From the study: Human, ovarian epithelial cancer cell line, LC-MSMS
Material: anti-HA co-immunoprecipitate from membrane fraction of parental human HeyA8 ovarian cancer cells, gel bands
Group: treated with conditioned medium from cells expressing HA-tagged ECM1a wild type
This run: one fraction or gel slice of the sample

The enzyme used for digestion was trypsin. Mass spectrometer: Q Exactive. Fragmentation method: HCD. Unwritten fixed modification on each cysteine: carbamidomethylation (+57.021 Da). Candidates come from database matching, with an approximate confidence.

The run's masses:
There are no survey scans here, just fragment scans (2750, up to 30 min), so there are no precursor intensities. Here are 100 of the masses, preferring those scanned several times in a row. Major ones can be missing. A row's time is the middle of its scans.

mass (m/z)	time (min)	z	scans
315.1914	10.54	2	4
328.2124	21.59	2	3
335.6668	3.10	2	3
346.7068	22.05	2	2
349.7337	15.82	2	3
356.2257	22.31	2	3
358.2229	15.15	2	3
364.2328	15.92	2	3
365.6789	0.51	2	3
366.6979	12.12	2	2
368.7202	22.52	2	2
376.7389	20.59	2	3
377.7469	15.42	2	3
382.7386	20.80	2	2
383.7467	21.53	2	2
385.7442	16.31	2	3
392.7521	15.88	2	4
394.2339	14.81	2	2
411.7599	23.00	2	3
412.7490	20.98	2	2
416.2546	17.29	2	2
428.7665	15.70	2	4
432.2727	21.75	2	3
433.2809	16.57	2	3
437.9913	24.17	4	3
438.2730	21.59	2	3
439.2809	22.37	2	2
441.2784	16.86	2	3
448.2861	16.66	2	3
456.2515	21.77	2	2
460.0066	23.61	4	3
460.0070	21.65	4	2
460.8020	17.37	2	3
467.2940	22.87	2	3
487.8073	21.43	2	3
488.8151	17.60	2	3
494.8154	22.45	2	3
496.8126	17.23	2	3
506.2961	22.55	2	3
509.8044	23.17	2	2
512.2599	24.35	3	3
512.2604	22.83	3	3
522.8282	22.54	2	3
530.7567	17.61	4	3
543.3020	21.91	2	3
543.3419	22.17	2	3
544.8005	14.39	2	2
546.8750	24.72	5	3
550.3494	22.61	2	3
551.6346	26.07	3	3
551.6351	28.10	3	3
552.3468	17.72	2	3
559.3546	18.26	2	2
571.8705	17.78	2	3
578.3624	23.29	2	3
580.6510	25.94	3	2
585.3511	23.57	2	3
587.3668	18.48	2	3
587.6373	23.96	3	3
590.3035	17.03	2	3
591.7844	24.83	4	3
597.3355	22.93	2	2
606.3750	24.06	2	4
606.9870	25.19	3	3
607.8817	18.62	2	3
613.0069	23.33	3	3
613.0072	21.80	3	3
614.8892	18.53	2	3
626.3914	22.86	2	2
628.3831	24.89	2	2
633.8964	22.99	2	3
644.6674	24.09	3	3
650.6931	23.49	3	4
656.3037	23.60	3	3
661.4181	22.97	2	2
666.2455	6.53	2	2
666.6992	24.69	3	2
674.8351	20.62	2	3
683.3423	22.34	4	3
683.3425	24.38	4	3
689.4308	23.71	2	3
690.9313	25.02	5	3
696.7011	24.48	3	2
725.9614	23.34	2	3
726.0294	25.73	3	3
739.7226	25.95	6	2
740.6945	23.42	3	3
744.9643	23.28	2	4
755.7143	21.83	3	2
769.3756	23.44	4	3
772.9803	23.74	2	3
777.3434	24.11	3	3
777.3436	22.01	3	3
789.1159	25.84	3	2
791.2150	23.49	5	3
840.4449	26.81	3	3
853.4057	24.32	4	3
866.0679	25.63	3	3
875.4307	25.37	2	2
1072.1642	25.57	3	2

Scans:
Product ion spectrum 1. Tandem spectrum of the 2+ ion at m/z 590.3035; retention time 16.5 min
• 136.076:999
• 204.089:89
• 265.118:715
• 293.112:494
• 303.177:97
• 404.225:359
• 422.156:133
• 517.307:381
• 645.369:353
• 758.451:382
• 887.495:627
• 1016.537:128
Matches:
1. YEELQITAGR (0.99)
Source protein: Keratin, type II cytoskeletal 1 (KRT1, P04264) (or a close relative), a common contaminant
Fragment matches:
imm Y: 136.08
a2: 265.12
y8: 887.50
b2: 293.11
y7: 758.45
y5: 517.31
y4: 404.23
y6: 645.37
b3: 422.16
y9: 1016.54
y3: 303.18

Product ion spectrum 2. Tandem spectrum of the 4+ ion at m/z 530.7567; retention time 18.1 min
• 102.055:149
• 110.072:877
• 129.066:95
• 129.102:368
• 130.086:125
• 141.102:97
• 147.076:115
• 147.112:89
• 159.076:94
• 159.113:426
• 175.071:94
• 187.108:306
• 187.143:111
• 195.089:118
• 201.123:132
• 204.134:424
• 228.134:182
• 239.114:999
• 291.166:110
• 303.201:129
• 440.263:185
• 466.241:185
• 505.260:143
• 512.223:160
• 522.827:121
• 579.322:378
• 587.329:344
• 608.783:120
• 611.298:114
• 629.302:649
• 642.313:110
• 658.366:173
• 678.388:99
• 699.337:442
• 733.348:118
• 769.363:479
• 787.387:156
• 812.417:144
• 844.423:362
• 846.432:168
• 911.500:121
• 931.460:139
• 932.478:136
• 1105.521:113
Matches:
1. HTFSGVASVESSSGEAFHVGK (0.99)
Source protein: Alpha-2-HS-glycoprotein (AHSG, P12763, Bos taurus), a common contaminant
Fragment matches:
b2: 239.11
imm H: 110.07
b6: 629.30
b8-H2O: 769.36
y2: 204.13
y1-H2O: 129.10
y8: 844.42
y5: 587.33
y2-NH3: 187.11
y4: 440.26
y9 2+: 466.24
internal GVA: 228.13
y6: 658.37
b5-H2O: 512.22
b8: 787.39
imm E: 102.06
y9: 931.46
y3: 303.20
y1-NH3: 130.09
y12-H2O 2+: 608.78
internal SS-CO: 147.08
b6-H2O: 611.30
y11: 1105.52
internal AS: 159.08
internal SS: 175.07
y1: 147.11

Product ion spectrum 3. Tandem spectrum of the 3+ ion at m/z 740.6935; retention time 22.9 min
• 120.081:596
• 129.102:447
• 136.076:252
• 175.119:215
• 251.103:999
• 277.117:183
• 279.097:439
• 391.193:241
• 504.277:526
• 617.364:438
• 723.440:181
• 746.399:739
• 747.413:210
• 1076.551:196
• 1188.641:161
Matches:
1. DYFEEYGKIDTIEIITDR (0.90)
Source protein: Heterogeneous nuclear ribonucleoproteins A2/B1 (HNRNPA2B1, P22626)
Fragment matches:
a2: 251.10
y6: 746.40
imm F: 120.08
y4: 504.28
b2: 279.10
y5: 617.36
imm Y: 136.08
y3: 391.19
y1: 175.12
internal FE: 277.12
y10: 1188.64

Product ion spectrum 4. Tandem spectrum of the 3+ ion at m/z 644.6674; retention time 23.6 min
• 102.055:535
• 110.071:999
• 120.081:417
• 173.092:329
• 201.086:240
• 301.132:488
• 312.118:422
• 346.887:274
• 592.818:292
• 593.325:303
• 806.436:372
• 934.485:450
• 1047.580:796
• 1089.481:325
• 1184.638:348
Matches:
1. EAEAAIYHLQLFEELR (0.90)
Source protein: Pyruvate kinase PKM (PKM, P14618)
Fragment matches:
imm H: 110.07
y8: 1047.58
a1: 102.06
y7: 934.49
b3-H2O: 312.12
imm F: 120.08
y6: 806.44
y9: 1184.64
a2: 173.09
y9 2+ M+1: 593.33
y9 2+: 592.82
b2: 201.09

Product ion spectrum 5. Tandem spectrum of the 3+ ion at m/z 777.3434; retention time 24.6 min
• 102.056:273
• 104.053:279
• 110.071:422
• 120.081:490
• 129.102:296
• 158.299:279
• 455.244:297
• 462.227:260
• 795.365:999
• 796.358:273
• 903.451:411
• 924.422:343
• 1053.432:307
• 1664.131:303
Matches:
1. AFVHWYVGEGMEEGEFSEAR (0.90)
Source protein: Tubulin alpha-1A chain (TUBA1A, Q71U36) (or a close relative)
Fragment matches:
y7: 795.37
imm F: 120.08
imm H: 110.07
b7: 903.45
y8: 924.42
y9: 1053.43
b4: 455.24
imm M: 104.05
imm E: 102.06
y4: 462.23

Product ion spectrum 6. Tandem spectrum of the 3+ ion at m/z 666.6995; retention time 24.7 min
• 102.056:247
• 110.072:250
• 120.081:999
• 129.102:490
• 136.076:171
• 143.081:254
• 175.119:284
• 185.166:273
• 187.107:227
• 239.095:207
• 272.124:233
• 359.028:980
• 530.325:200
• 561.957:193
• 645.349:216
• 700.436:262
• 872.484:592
Matches:
1. AAELIANSLATAGDGLIELR (0.90)
Source protein: Prohibitin 1 (PHB1, P35232)
Fragment matches:
y8: 872.48
y1: 175.12
y6: 700.44
b2: 143.08
imm E: 102.06
b3: 272.12
y4: 530.33

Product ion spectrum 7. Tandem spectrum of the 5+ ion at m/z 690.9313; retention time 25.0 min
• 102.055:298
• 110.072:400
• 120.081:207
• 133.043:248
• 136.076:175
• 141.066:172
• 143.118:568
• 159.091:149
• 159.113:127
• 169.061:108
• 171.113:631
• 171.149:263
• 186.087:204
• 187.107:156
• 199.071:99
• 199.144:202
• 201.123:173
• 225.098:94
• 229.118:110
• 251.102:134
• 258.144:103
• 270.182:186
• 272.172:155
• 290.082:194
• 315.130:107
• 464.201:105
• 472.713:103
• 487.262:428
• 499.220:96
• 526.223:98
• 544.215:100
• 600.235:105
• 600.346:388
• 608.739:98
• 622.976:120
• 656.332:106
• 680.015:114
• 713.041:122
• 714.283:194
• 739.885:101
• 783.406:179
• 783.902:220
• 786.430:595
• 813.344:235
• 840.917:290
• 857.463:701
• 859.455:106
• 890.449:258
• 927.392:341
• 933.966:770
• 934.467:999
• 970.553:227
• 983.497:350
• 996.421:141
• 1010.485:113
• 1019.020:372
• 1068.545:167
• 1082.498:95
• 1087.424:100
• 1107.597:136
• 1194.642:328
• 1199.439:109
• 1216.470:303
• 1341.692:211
Matches:
1. ANEFHDVNCEVVAVSVDSHFSHLAWINTPR (0.99)
Source protein: Thioredoxin-dependent peroxide reductase, mitochondrial (PRDX3, P30048)
Fragment matches:
y16 2+ M+1: 934.47
y16 2+: 933.97
y7: 857.46
internal VA: 171.11
y6: 786.43
internal VA-CO: 143.12
y4: 487.26
imm H: 110.07
y5: 600.35
y18 2+: 1019.02
y17 2+: 983.50
b8: 927.39
y10: 1194.64
b10: 1216.47
imm E: 102.06
y14 2+: 840.92
internal VV-CO: 171.15
y15 2+: 890.45
imm C(cam): 133.04
b7: 813.34
y8: 970.55
y13 2+ M+1: 783.90
y11: 1341.69
imm F: 120.08
b2: 186.09
internal VV: 199.14
internal CE: 290.08
b6: 714.28
internal VVA: 270.18
y13 2+: 783.41
internal EV-CO: 201.12
y19 2+: 1068.55
internal VS: 187.11
y2: 272.17
imm W: 159.09
y9: 1107.60
internal VS-CO: 159.11
y16 3+: 622.98
internal EV: 229.12
b10-NH3: 1199.44
b2-NH3: 169.06
b3: 315.13
b8 2+: 464.20
internal AVS: 258.14
y12 2+: 739.89
b9: 1087.42
b9 2+: 544.22
b10 2+: 608.74
internal SH: 225.10

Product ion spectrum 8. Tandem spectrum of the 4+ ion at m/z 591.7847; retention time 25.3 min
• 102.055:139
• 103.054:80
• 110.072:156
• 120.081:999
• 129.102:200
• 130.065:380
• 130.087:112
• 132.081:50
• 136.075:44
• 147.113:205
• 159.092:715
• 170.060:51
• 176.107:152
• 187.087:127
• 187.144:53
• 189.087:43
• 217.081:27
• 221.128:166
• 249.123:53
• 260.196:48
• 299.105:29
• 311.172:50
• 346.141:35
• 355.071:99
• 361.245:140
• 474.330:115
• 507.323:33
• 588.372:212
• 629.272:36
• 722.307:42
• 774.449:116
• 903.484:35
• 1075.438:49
Matches:
1. FTDDDKTDHLSWEWNLTIK (0.99)
Source protein: Rho GDP-dissociation inhibitor 1 (ARHGDIA, P52565)
Fragment matches:
imm F: 120.08
imm W: 159.09
y5: 588.37
y1: 147.11
y1-H2O: 129.10
a2: 221.13
imm H: 110.07
y3: 361.25
imm E: 102.06
y6: 774.45
y4: 474.33
y1-NH3: 130.09
b2: 249.12
b9: 1075.44
y2: 260.20
internal TD-CO: 189.09
b6: 722.31
b11-H2O 2+: 629.27
y7: 903.48
b3-H2O: 346.14
internal TD: 217.08

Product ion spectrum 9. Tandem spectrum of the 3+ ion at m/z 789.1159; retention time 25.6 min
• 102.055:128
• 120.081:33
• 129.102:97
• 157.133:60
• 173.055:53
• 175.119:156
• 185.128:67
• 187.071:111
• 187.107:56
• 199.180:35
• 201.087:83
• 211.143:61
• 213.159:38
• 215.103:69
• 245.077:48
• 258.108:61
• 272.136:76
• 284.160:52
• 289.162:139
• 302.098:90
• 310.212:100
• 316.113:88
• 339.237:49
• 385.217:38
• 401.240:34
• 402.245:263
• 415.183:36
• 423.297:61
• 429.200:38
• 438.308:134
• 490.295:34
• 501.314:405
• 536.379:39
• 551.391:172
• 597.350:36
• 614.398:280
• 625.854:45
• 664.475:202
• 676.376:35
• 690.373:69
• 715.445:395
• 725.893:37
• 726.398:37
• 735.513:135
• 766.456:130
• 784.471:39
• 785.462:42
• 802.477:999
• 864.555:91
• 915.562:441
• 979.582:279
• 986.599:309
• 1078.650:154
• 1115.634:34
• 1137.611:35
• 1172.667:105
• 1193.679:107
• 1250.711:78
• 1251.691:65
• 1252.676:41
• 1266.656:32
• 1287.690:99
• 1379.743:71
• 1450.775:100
Matches:
1. KPLVIIAEDVDGEALSTLVLNR (0.99)
Source protein: 60 kDa heat shock protein, mitochondrial (HSPD1, P10809)
Fragment matches:
y7: 802.48
y8: 915.56
y4: 501.31
y6: 715.45
y9: 986.60
y5: 614.40
b9: 979.58
y3: 402.25
b6: 664.48
b5: 551.39
y1: 175.12
b10: 1078.65
y2: 289.16
b7: 735.51
b4: 438.31
imm E: 102.06
internal GE: 187.07
b11: 1193.68
y11: 1172.67
internal PLV: 310.21
b14: 1450.78
y12: 1287.69
b8: 864.56
internal DGE: 302.10
internal AED: 316.11
internal AE: 201.09
y2-NH3: 272.14
b13: 1379.74
b13 2+: 690.37
internal DV: 215.10
internal IA: 185.13
internal GEA: 258.11
b4-NH3 2+: 211.14
internal PLVI: 423.30
internal IA-CO: 157.13
internal DV-CO: 187.11
internal DG: 173.06
b3: 339.24
internal ED: 245.08
b12 2+: 625.85
y7-H2O: 784.47
internal PLVII: 536.38
y3-NH3: 385.22
internal IAED: 429.20
internal LV: 213.16
b14 2+ M+1: 726.40
b14 2+: 725.89
internal AEDV: 415.18
y19 3+: 676.38
internal STLV: 401.24
b9 2+: 490.30
y10: 1115.63

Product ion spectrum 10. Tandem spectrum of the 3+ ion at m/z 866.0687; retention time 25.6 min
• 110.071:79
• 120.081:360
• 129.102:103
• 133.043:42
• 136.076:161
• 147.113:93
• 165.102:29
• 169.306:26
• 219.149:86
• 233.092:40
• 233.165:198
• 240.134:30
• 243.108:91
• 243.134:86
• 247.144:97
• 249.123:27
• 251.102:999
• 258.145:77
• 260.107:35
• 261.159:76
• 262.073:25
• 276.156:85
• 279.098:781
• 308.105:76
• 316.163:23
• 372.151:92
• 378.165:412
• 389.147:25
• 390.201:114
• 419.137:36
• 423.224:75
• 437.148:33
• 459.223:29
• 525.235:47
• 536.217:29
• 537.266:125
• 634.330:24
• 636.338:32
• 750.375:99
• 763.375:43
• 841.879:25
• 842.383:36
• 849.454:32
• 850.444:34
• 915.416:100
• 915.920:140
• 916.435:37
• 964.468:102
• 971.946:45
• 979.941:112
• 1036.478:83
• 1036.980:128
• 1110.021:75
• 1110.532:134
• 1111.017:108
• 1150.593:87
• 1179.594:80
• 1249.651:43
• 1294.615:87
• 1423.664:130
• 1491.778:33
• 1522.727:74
Matches:
1. DYVFIEFCVEDSKDVNVNFEK (0.99)
Source protein: Prostaglandin E synthase 3 (PTGES3, Q15185)
Fragment matches:
a2: 251.10
b2: 279.10
b3: 378.17
imm F: 120.08
internal FI-CO: 233.17
imm Y: 136.08
y15 2+ M+1: 915.92
y18 2+ M+1: 1110.53
y12: 1423.66
y17 2+ M+1: 1036.98
y4: 537.27
internal FIE: 390.20
y16 2+: 979.94
y1-H2O: 129.10
y8: 964.47
y15 2+: 915.42
y6: 750.38
internal VF: 247.14
y1: 147.11
y11: 1294.62
internal VF-CO: 219.15
internal IE: 243.13
y2: 276.16
y17 2+: 1036.48
y10: 1179.59
y2-H2O: 258.15
internal FI: 261.16
internal FC: 308.11
y18 2+: 1110.02
y3: 423.22
y13: 1522.73
b4: 525.24
b16-H2O 2+: 971.95
imm C(cam): 133.04
internal EFC-H2O: 419.14
y14 2+ M+1: 842.38
internal CV: 260.11
internal EFC: 437.15
y7: 849.45
y5: 636.34
internal EFCV: 536.22
y14 2+: 841.88
internal CVE: 389.15

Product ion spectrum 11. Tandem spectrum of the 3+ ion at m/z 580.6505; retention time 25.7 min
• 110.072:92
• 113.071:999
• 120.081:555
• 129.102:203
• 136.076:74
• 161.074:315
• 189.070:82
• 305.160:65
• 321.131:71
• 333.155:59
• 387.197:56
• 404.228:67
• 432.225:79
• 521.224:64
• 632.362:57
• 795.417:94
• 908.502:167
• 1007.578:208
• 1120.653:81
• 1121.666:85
Matches:
1. GMGGAFVLVLYDEIKK (0.45)
2. GMGGAFVLVLYDELKK (0.45)
Leucine and isoleucine cannot be told apart here.
Source protein: ADP/ATP translocase 2 (SLC25A5, P05141) (or a close relative)
Fragment matches, taking the likeliest candidate:
imm F: 120.08
a2: 161.07
y8: 1007.58
y1-H2O: 129.10
y7: 908.50
y6: 795.42
y9 M+1: 1121.67
b2: 189.07
y9: 1120.65
imm Y: 136.08
b6: 521.22
internal GGAF: 333.16
y5: 632.36

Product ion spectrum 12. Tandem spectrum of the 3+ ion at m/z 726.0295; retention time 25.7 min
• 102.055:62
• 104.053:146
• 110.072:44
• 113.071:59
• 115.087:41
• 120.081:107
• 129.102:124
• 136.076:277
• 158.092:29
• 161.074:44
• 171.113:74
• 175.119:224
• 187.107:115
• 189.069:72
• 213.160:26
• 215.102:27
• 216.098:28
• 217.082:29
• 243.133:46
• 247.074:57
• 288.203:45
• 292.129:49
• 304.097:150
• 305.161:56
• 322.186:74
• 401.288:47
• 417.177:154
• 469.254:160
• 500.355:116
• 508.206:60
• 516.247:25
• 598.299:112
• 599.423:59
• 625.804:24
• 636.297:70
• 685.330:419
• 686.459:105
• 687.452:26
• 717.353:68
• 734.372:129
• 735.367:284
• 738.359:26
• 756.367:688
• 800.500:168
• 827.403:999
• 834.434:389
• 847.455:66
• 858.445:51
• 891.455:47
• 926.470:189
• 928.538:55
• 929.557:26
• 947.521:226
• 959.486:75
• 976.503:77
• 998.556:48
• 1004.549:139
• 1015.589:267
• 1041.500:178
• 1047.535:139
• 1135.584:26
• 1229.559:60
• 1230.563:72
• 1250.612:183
Matches:
1. AGYTDKVVIGMDVAASEFFR (0.99)
Source protein: Alpha-enolase (ENO1, P06733)
Fragment matches:
y7: 827.40
y6: 756.37
y5: 685.33
b8: 834.43
b7: 735.37
imm Y: 136.08
b9: 947.52
y1: 175.12
y8: 926.47
b12: 1250.61
y9: 1041.50
y3: 469.25
internal IGMD: 417.18
internal GMD: 304.10
imm M: 104.05
b10: 1004.55
internal DV-CO: 187.11
y4: 598.30
imm F: 120.08
y2: 322.19
internal IG: 171.11
internal GM: 189.07
y11 M+1: 1230.56
b6: 636.30
b7-H2O: 717.35
imm E: 102.06
y11: 1229.56
b5: 508.21
internal MD: 247.07
y2-NH3: 305.16
b3: 292.13
internal GM-CO: 161.07
internal TD: 217.08
y1-NH3: 158.09
internal DV: 215.10
internal VI: 213.16
y6-H2O: 738.36
b11: 1135.58
b12 2+: 625.80

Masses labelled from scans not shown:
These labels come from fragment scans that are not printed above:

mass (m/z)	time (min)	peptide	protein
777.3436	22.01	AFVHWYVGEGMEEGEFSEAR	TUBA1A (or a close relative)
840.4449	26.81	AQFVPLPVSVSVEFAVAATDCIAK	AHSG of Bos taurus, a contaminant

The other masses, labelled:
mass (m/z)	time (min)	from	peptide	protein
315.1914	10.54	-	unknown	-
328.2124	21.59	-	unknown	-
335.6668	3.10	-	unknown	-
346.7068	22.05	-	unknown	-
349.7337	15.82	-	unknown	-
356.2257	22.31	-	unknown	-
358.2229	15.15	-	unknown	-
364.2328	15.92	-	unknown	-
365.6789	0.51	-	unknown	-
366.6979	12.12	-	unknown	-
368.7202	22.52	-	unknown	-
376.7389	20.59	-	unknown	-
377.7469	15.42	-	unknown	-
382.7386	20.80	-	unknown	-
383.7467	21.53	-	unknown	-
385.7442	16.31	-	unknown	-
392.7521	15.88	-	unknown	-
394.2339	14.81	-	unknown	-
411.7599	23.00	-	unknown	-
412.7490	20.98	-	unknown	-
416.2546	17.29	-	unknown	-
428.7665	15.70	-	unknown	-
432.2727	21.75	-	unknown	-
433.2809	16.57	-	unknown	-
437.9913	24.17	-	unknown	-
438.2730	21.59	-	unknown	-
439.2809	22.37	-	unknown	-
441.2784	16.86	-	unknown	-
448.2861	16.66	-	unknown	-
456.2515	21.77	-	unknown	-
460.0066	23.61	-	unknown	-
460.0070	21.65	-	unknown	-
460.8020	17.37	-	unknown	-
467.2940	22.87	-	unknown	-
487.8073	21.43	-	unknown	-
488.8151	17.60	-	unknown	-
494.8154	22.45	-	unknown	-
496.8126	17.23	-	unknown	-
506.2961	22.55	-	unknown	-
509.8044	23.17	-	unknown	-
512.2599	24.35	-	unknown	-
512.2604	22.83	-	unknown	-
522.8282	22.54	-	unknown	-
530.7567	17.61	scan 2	HTFSGVASVESSSGEAFHVGK	AHSG of Bos taurus, a contaminant
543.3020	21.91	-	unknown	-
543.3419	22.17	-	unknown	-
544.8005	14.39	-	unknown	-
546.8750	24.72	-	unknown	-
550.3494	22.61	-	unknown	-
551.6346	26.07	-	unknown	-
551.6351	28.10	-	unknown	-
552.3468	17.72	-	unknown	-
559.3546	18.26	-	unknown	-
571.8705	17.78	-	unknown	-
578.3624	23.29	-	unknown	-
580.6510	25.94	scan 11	GMGGAFVLVLYDEIKK (I or L uncertain)	SLC25A5 (or a close relative)
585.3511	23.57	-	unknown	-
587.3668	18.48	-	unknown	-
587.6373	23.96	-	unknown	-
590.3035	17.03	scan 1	YEELQITAGR	KRT1 (or a close relative), a contaminant
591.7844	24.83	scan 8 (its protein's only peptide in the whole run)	FTDDDKTDHLSWEWNLTIK	ARHGDIA (rests on one peptide)
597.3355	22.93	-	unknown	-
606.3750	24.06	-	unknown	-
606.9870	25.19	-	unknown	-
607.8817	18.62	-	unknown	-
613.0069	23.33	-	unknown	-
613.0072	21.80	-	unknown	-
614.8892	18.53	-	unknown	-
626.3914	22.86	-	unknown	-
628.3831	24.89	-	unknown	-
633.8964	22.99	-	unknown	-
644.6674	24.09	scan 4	EAEAAIYHLQLFEELR	PKM
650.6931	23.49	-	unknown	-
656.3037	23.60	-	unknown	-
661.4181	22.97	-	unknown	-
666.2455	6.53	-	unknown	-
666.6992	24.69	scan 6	AAELIANSLATAGDGLIELR	PHB1
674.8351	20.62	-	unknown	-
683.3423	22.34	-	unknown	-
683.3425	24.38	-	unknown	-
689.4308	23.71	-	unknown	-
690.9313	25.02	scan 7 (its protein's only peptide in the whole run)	ANEFHDVNCEVVAVSVDSHFSHLAWINTPR	PRDX3 (rests on one peptide)
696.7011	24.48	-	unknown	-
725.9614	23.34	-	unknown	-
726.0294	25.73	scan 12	AGYTDKVVIGMDVAASEFFR	ENO1
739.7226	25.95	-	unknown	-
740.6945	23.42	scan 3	DYFEEYGKIDTIEIITDR	HNRNPA2B1
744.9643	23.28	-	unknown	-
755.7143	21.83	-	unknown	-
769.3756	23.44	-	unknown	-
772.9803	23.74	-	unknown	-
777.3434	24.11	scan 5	AFVHWYVGEGMEEGEFSEAR	TUBA1A (or a close relative)
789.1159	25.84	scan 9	KPLVIIAEDVDGEALSTLVLNR	HSPD1
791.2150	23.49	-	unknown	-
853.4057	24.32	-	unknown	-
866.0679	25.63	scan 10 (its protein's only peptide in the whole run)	DYVFIEFCVEDSKDVNVNFEK	PTGES3 (rests on one peptide)
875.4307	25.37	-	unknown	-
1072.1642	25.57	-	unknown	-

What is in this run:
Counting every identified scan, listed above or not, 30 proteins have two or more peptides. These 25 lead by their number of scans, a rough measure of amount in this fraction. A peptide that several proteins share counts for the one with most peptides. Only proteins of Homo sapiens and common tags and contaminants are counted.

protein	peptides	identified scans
Alpha-2-HS-glycoprotein (AHSG, P12763, Bos taurus), a common contaminant	2	29
Heat shock protein HSP 90-beta (HSP90AB1, P08238)	4	24
Keratin, type II cytoskeletal 1 (KRT1, P04264), a common contaminant	15	17
Trypsin (P00761, Sus scrofa), a common contaminant	3	16
Albumin (ALB, P02769, Bos taurus), a common contaminant	3	14
Keratin, type I cytoskeletal 9 (KRT9, P35527), a common contaminant	11	13
60 kDa heat shock protein, mitochondrial (HSPD1, P10809)	4	10
Tubulin alpha-1A chain (TUBA1A, Q71U36) (or a close relative)	2	9
Keratin, type I cytoskeletal 10 (KRT10, P13645), a common contaminant	8	8
Keratin, type II cytoskeletal 2 epidermal (KRT2, P35908), a common contaminant	8	8
Alpha-enolase (ENO1, P06733)	4	7
Endoplasmic reticulum chaperone BiP (HSPA5, P11021)	6	6
Transketolase (TKT, P29401)	3	5
Histone-binding protein RBBP4 (RBBP4, Q09028)	2	4
Heat shock cognate 71 kDa protein (HSPA8, P11142)	3	3
Hornerin (HRNR, Q86YZ3), a common contaminant	3	3
Actin, cytoplasmic 2 (ACTG1, P63261) (or a close relative)	2	3
ATP-dependent RNA helicase A (DHX9, Q08211)	2	3
Endoplasmin (HSP90B1, P14625)	2	3
Vimentin (VIM, P08670)	2	3
Heterogeneous nuclear ribonucleoprotein A1 (HNRNPA1, P09651) (or a close relative)	2	3
Elongation factor 2 (EEF2, P13639)	2	3
Pyruvate kinase PKM (PKM, P14618)	2	3
ADP/ATP translocase 2 (SLC25A5, P05141)	2	2
Keratin, type II cytoskeletal 5 (KRT5, P13647), a common contaminant	2	2